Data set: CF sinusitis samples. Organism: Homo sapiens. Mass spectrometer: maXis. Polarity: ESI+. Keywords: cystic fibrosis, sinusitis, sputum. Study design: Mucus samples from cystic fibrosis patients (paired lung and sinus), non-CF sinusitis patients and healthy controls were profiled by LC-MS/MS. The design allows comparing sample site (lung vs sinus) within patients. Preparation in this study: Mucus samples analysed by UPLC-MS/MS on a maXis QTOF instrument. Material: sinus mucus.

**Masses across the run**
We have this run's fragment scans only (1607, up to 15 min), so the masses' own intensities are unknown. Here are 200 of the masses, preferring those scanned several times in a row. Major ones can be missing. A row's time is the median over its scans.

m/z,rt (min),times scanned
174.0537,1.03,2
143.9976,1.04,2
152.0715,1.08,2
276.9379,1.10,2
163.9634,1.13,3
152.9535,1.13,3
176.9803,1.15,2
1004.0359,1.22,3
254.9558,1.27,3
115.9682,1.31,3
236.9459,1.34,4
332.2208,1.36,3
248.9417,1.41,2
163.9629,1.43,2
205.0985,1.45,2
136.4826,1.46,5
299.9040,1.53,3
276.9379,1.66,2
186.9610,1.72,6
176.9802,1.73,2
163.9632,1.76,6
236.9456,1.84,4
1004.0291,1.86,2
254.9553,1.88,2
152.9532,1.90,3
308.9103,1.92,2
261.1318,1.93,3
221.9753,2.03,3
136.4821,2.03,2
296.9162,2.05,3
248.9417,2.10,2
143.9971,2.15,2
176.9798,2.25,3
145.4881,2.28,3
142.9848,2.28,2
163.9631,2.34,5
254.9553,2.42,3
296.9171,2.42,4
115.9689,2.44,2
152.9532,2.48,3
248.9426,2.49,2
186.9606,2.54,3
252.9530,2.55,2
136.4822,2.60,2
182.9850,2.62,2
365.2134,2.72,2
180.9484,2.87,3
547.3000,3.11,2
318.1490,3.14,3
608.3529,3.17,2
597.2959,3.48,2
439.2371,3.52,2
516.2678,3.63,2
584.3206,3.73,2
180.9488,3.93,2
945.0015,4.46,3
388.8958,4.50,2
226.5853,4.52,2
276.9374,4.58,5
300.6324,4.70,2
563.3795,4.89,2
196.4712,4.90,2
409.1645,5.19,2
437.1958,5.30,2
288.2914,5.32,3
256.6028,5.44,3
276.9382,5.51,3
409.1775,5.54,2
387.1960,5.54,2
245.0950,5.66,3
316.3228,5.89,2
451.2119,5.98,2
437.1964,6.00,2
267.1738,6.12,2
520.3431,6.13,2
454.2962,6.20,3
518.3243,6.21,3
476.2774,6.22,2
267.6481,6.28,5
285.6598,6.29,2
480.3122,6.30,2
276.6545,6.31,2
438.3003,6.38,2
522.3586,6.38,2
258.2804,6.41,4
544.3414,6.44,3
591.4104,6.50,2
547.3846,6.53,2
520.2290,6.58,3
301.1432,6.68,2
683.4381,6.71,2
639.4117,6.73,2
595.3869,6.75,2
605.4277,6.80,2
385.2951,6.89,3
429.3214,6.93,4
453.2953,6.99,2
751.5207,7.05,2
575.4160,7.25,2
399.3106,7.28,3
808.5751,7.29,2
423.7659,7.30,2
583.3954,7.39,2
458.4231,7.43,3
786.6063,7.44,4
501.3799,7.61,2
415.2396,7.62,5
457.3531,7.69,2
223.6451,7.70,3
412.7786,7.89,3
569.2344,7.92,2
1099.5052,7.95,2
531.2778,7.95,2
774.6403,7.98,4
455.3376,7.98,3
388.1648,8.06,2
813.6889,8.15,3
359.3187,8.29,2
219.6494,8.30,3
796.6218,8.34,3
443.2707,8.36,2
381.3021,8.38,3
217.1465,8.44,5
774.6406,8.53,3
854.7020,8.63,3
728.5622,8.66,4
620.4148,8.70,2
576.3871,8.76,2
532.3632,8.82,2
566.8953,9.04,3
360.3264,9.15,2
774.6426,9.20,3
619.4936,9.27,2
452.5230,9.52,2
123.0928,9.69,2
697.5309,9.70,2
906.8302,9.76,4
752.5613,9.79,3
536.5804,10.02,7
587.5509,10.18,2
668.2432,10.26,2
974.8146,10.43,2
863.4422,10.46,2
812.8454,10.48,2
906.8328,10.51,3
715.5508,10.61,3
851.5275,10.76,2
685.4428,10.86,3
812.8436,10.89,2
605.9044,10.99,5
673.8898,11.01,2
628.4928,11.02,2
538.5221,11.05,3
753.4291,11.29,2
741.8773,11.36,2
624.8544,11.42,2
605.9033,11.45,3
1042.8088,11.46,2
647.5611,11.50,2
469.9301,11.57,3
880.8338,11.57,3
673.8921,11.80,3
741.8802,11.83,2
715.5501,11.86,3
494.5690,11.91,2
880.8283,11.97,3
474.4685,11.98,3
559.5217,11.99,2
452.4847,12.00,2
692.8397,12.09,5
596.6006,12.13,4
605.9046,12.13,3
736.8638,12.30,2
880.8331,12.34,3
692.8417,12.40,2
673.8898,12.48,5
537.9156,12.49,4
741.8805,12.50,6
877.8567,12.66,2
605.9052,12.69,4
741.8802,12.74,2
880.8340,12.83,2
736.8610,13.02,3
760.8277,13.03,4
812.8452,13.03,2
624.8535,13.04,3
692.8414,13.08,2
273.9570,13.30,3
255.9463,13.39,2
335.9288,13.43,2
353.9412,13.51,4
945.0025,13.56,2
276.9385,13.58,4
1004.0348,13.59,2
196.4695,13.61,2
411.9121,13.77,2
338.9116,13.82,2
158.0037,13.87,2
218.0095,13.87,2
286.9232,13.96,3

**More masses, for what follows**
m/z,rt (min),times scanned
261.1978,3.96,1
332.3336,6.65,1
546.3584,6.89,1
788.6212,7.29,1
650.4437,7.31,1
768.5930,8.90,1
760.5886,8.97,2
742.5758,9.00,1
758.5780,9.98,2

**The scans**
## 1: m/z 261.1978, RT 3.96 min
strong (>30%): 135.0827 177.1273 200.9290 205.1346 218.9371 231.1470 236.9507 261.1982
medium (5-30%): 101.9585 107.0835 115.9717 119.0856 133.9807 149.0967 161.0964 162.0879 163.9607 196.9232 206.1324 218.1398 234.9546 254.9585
Tentatively Oxymetazoline, Cc1cc(C(C)(C)C)c(O)c(C)c1CC1=NCCN1 (C16H24N2O, [M+H]+). Some main peaks are unassigned, so the spectrum may be mixed.

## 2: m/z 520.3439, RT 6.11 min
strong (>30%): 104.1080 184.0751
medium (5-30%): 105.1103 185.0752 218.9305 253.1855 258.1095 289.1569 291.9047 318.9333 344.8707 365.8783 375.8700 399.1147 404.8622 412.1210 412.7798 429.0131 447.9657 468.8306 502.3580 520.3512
Lipid: LPC 18:2 (C26H50NO7P, [M+H]+). The chain is known only by its carbons and double bonds.
Peak assignments: 289.1569 C14H26O4P+; 184.0751 C5H15NO4P+; 104.1080 C5H14NO+

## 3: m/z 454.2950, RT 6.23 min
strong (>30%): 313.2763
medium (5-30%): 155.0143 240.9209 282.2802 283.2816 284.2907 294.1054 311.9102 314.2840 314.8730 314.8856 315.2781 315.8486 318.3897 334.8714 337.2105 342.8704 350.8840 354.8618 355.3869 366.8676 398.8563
Level 3: LPE 16:0 | C21H44NO7P | [M+H]+. The spectrum gives chain length, not branching or attachment site.
Peak assignments: 313.2763 C19H37O3+; 282.2802 C18H36NO+

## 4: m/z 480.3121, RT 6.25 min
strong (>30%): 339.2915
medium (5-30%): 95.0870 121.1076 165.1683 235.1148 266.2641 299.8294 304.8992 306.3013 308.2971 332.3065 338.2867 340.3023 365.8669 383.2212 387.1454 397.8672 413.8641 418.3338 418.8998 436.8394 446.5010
Fragments are those of a lysophosphatidylethanolamine. Mass fits LPE 18:1, C23H46NO7P, as [M+H]+. The chain is known only by its carbons and double bonds.
Peak assignments: 383.2212 C17H36O7P+ (C6H11N lost); 339.2915 C21H39O3+; 308.2971 C20H38NO+; 95.0870 C7H11+

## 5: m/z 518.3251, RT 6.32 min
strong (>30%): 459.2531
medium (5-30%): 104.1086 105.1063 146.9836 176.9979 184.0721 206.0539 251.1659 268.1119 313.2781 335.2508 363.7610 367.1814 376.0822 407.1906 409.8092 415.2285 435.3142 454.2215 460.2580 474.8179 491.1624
Probably LPC 16:0, C24H50NO7P, as [M+Na]+.
Peak assignments: 459.2531 C21H41NaO7P+ (C3H9N lost); 313.2781 C22H35N+•; 251.1659 C15H23O3+

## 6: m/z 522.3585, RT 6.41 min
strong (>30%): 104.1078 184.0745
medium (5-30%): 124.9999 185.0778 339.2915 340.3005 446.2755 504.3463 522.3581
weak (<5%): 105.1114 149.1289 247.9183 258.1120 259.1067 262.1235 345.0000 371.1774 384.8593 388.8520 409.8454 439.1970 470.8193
lysophosphatidylcholine; LPC 18:1; C26H52NO7P; [M+H]+. Double-bond position and branching are not determined.
Peak assignments: 522.3581 C26H53NO7P+ precursor; 504.3463 C26H51NO6P+ (H2O lost); 340.3005 C24H38N+; 339.2915 C21H39O3+; 258.1120 C8H21NO6P+; 184.0745 C5H15NO4P+; 124.9999 C2H6O4P+; 104.1078 C5H14NO+

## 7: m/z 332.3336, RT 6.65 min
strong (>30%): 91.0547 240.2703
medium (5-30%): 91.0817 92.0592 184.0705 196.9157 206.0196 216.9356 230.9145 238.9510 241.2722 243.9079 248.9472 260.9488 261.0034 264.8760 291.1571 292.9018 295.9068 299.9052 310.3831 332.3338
Tentatively Benzyl-dimethyl-tetradecylammonium, CCCCCCCCCCCCCC[N+](C)(C)Cc1ccccc1 or a related isomer (C23H42N, [M]+).
Peak assignments: 332.3338 C23H42N+ precursor; 240.2703 C16H34N+ (C7H8 lost); 91.0547 C7H7+

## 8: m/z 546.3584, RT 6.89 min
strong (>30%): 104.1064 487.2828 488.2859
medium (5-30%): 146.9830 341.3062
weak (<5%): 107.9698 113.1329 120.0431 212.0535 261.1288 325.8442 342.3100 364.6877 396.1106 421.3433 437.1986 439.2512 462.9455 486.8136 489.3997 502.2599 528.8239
Probably LPC 18:0, C26H54NO7P, as [M+Na]+. This scan alone may not settle the call.
Peak assignments: 487.2828 C23H45NaO7P+ (C3H9N lost); 341.3062 C21H41O3+; 146.9830 C2H5NaO4P+

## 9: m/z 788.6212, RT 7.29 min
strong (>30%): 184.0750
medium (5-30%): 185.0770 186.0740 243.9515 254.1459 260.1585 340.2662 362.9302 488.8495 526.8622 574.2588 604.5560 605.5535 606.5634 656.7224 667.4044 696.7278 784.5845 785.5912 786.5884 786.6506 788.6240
Level 3: PC 36:1 | C44H86NO8P | [M+H]+.
Peak assignments: 788.6240 C44H87NO8P+ precursor; 605.5535 C39H73O4+; 340.2662 C23H34NO+; 184.0750 C5H15NO4P+

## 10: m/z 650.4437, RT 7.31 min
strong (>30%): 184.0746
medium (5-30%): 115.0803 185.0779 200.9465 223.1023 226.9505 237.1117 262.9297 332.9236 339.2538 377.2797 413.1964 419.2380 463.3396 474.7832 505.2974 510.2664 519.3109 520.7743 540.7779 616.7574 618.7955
Probably PC 25:1;O, C33H64NO9P, as [M+H]+.
Peak assignments: 519.3109 C26H48O8P+; 505.2974 C25H46O8P+; 413.1964 C17H34O9P+; 339.2538 C20H35O4+; 184.0746 C5H15NO4P+

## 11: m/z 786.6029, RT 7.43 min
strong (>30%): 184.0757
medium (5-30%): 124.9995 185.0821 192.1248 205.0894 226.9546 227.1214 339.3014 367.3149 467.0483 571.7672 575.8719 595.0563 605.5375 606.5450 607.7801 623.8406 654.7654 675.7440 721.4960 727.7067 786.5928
Level 3: PC 36:2 | C44H84NO8P | [M+H]+.
Peak assignments: 192.1248 C8H18NO4+; 185.0821 C9H13O4+; 184.0757 C12H10NO+; 124.9995 C2H6O4P+

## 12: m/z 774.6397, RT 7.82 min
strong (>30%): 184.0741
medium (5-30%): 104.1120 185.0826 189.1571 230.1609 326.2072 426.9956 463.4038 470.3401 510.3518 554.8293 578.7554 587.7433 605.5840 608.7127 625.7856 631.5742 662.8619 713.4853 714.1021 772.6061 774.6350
Lipid: PC O-36:1 (C44H88NO7P, [M+H]+).
Peak assignments: 774.6350 C44H89NO7P+ precursor; 185.0826 C9H13O4+; 184.0741 C5H15NO4P+

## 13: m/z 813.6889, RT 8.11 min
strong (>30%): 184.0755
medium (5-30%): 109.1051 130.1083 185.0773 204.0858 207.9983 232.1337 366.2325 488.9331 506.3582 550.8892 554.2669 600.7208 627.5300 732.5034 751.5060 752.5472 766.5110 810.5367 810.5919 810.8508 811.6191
Lipid: SM 42:2;O2 (C47H93N2O6P, [M+H]+).
Peak assignments: 232.1337 C14H18NO2+

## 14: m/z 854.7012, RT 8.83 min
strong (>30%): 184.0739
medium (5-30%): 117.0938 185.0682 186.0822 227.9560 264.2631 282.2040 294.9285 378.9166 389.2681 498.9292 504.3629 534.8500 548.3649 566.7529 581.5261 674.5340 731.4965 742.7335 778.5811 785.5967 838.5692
Lipid: PC O-42:3 (C50H96NO7P, [M+H]+). Only the total of carbons and double bonds is known.
Peak assignments: 185.0682 C8H11NO4+•; 184.0739 C5H15NO4P+

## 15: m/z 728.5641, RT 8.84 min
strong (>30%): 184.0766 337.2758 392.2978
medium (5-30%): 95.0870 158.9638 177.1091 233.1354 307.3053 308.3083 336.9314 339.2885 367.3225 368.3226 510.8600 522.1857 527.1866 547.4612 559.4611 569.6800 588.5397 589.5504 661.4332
Probably PE O-36:3, C41H78NO7P, as [M+H]+.

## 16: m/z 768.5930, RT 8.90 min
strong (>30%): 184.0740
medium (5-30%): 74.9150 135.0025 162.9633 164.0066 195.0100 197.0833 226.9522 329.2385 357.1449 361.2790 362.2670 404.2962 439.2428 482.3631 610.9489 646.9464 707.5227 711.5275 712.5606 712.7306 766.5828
Lipid: PC O-36:4 (C44H82NO7P, [M+H]+).
Peak assignments: 482.3631 C24H53NO6P+; 361.2790 C26H35N+•; 195.0100 C8H6NO3P+•; 184.0740 C5H15NO4P+

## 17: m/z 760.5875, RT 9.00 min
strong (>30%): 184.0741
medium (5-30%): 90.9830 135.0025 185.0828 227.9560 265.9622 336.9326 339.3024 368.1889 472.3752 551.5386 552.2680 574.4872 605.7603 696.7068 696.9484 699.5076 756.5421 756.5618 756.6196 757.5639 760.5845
phosphatidylcholine; PC 34:1; C42H82NO8P; [M+H]+.
Peak assignments: 760.5845 C42H83NO8P+ precursor; 185.0828 C9H13O4+; 184.0741 C5H15NO4P+

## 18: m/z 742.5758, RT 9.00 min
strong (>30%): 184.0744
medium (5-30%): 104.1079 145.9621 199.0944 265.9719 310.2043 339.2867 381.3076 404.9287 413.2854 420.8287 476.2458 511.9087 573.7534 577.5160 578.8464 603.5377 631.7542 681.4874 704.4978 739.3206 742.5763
ether phosphatidylcholine; PC O-34:3; C42H80NO7P; [M+H]+.
Peak assignments: 742.5763 C42H81NO7P+ precursor; 603.5377 C39H71O4+; 413.2854 C23H42O4P+; 310.2043 C17H28NO4+; 184.0744 C5H15NO4P+; 104.1079 C5H14NO+

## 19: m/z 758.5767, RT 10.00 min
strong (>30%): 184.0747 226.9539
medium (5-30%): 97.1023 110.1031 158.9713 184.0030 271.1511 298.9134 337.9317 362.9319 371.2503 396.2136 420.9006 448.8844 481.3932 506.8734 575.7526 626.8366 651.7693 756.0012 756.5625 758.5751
Lipid: PC 34:2 (C42H80NO8P, [M+H]+). Sum composition; the individual chains are not resolved.
Peak assignments: 758.5751 C42H81NO8P+ precursor; 481.3932 C29H53O5+; 184.0747 C5H15NO4P+; 97.1023 C7H13+

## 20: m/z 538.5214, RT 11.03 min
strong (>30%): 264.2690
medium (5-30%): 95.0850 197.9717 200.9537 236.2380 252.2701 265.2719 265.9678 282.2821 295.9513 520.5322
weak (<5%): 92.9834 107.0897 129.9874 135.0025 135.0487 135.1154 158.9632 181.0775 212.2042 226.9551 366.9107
Lipid: Cer 18:1;O2/16:0 (C34H67NO3, [M+H]+). Double-bond positions are not determined.
Peak assignments: 282.2821 C18H36NO+; 264.2690 C18H34N+; 252.2701 C17H34N+; 236.2380 C16H30N+

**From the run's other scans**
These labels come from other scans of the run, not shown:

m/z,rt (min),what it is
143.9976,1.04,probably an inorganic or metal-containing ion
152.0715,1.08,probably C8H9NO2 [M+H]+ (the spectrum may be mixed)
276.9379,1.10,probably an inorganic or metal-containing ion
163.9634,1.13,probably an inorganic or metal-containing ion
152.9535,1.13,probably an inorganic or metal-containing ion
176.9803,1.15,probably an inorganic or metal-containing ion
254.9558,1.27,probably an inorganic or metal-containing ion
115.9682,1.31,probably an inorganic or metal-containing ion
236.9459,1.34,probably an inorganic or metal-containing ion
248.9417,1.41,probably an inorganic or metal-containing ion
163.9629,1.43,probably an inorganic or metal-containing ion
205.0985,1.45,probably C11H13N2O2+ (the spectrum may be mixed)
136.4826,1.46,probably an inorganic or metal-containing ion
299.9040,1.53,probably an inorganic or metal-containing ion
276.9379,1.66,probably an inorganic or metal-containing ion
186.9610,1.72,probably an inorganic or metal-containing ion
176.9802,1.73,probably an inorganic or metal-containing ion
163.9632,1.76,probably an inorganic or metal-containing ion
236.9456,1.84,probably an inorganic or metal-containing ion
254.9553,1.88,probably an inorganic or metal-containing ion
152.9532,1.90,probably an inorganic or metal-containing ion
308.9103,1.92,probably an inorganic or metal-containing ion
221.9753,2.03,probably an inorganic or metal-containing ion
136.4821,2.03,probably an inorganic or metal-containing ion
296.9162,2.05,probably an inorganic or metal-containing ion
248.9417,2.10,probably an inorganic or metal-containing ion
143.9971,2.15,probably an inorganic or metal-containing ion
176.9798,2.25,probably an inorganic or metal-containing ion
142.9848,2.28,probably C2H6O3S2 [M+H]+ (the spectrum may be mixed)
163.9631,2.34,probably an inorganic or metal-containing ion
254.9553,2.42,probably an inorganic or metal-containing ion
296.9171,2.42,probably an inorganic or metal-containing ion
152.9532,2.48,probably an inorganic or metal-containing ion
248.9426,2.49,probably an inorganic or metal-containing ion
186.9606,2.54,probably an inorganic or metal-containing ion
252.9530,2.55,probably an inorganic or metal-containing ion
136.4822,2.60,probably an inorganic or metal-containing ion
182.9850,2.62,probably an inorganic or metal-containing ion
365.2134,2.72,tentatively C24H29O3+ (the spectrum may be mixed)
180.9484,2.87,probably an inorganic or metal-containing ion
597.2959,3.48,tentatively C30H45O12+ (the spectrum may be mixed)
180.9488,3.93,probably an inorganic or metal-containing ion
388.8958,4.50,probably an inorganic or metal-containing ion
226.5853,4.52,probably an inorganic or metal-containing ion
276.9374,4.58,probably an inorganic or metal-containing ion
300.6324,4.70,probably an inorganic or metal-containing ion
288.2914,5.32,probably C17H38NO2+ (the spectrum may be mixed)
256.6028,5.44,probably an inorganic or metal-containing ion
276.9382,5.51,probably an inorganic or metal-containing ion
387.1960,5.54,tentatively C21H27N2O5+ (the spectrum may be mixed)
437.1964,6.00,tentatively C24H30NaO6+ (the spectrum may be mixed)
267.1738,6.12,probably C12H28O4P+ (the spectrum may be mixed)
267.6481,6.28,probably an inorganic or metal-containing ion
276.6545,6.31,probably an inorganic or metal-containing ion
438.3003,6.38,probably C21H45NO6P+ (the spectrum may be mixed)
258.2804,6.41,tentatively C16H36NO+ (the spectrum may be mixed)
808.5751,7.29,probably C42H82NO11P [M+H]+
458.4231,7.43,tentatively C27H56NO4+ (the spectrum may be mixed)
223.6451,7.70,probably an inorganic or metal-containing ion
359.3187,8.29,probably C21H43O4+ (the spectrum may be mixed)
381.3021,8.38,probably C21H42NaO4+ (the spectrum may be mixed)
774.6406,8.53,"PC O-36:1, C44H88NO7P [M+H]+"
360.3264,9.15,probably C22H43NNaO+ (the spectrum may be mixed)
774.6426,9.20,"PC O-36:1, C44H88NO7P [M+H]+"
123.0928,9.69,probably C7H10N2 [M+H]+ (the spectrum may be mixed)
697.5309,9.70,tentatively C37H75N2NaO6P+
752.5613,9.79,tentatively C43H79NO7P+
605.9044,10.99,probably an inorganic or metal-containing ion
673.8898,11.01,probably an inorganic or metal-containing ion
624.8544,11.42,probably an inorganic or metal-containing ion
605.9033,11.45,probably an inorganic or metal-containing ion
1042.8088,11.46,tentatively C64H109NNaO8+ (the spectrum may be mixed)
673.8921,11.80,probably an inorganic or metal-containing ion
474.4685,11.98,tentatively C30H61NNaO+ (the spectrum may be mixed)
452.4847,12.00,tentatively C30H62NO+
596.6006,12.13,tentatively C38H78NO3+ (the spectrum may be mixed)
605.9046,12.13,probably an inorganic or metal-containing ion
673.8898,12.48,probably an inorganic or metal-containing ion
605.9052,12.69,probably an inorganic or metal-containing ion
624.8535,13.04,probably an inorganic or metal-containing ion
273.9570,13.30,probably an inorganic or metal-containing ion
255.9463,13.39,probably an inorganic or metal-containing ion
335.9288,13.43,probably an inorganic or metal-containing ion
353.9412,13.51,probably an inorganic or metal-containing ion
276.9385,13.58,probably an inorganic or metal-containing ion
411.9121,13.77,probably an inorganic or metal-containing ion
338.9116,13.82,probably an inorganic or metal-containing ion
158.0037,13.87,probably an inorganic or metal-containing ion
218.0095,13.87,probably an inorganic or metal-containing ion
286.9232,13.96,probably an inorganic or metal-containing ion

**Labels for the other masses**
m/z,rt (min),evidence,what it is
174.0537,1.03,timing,probably [M+Na]+ of the molecule that gives 152.0715 (C8H9NO2)
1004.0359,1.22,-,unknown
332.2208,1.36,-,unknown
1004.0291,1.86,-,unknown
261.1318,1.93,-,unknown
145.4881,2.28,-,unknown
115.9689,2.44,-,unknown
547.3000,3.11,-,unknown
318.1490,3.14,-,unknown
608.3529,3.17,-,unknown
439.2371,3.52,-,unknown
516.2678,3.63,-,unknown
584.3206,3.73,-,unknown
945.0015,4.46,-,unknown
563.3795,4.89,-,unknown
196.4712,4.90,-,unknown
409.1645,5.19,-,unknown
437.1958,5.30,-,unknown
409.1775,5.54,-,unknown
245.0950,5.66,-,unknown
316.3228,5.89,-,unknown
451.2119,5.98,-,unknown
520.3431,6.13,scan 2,"LPC 18:2, C26H50NO7P [M+H]+"
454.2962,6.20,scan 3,"LPE 16:0, C21H44NO7P [M+H]+"
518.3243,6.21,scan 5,"likely LPC 16:0, C24H50NO7P [M+Na]+"
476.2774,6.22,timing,probably [M+Na]+ of the molecule that gives 454.2962 (LPE 16:0)
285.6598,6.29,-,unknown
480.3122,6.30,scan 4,"LPE 18:1, C23H46NO7P [M+H]+"
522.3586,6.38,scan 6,"LPC 18:1, C26H52NO7P [M+H]+"
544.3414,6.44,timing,probably [M+Na]+ of the molecule that gives 522.3586 (LPC 18:1)
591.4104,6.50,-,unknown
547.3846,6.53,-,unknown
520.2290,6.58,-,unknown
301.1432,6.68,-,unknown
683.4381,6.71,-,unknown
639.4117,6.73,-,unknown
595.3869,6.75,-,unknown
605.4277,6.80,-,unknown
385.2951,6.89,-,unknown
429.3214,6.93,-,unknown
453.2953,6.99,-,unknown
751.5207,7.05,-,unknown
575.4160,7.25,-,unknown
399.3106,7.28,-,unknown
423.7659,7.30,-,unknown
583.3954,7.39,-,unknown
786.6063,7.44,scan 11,"PC 36:2, C44H84NO8P [M+H]+"
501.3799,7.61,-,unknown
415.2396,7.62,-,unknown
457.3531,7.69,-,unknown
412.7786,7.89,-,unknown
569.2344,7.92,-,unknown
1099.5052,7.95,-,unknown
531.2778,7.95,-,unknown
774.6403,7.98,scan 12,"PC O-36:1, C44H88NO7P [M+H]+"
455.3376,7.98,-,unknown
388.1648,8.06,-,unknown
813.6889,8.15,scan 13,"SM 42:2;O2, C47H93N2O6P [M+H]+"
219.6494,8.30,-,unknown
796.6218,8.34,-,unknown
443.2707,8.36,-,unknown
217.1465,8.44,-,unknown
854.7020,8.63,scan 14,"PC O-42:3, C50H96NO7P [M+H]+"
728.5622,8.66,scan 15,"likely PE O-36:3, C41H78NO7P [M+H]+"
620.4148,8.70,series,"likely a PEG-type polymer or detergent, one of a series with steps of C2H4O"
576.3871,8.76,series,"likely a PEG-type polymer or detergent, one of a series with steps of C2H4O"
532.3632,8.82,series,"likely a PEG-type polymer or detergent, one of a series with steps of C2H4O"
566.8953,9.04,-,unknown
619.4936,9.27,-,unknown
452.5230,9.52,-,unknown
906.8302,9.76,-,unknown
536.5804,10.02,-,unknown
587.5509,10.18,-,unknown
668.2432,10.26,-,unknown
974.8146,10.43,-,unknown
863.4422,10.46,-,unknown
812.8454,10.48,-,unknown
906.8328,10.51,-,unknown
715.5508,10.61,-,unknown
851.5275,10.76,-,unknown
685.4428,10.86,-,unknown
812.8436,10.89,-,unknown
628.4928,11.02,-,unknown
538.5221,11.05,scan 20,"Cer 18:1;O2/16:0, C34H67NO3 [M+H]+"
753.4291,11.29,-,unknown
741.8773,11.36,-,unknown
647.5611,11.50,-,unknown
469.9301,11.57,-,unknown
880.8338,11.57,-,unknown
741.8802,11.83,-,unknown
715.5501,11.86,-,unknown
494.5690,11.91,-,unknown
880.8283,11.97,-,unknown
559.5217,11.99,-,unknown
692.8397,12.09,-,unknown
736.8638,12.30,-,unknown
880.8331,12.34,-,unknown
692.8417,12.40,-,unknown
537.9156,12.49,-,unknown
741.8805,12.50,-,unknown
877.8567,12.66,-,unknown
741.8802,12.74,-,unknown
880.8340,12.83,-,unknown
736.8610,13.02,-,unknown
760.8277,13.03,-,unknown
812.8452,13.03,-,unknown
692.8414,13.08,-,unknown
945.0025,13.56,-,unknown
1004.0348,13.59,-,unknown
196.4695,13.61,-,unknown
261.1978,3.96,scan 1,"tentatively Oxymetazoline, C16H24N2O [M+H]+ (the spectrum may be mixed)"
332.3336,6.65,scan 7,"tentatively Benzyl-dimethyl-tetradecylammonium or an isomer, C23H42N [M]+, usually a lab contaminant"
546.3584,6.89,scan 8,"likely LPC 18:0, C26H54NO7P [M+Na]+"
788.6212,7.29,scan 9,"PC 36:1, C44H86NO8P [M+H]+"
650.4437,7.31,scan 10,"likely PC 25:1;O, C33H64NO9P [M+H]+"
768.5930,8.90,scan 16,"PC O-36:4, C44H82NO7P [M+H]+"
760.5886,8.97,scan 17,"PC 34:1, C42H82NO8P [M+H]+"
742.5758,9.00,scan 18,"PC O-34:3, C42H80NO7P [M+H]+"
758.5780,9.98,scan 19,"PC 34:2, C42H80NO8P [M+H]+"

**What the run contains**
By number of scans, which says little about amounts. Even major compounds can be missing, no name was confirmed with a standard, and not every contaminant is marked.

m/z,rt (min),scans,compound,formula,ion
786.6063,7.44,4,PC 36:2,C44H84NO8P,[M+H]+
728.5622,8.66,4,likely PE O-36:3,C41H78NO7P,[M+H]+
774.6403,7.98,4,PC O-36:1,C44H88NO7P,[M+H]+
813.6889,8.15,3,SM 42:2;O2,C47H93N2O6P,[M+H]+
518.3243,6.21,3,likely LPC 16:0,C24H50NO7P,[M+Na]+
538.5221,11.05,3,Cer 18:1;O2/16:0,C34H67NO3,[M+H]+
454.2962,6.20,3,LPE 16:0,C21H44NO7P,[M+H]+
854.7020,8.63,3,PC O-42:3,C50H96NO7P,[M+H]+
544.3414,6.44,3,LPC 18:1,C26H52NO7P,probably [M+Na]+
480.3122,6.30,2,LPE 18:1,C23H46NO7P,[M+H]+
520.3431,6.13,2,LPC 18:2,C26H50NO7P,[M+H]+
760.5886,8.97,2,PC 34:1,C42H82NO8P,[M+H]+
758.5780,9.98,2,PC 34:2,C42H80NO8P,[M+H]+
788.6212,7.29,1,PC 36:1,C44H86NO8P,[M+H]+
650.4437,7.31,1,likely PC 25:1;O,C33H64NO9P,[M+H]+
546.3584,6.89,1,likely LPC 18:0,C26H54NO7P,[M+Na]+
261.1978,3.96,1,tentatively Oxymetazoline (the spectrum may be mixed),C16H24N2O,[M+H]+
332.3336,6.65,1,"tentatively Benzyl-dimethyl-tetradecylammonium or an isomer, usually a lab contaminant",C23H42N,[M]+
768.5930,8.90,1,PC O-36:4,C44H82NO7P,[M+H]+
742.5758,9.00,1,PC O-34:3,C42H80NO7P,[M+H]+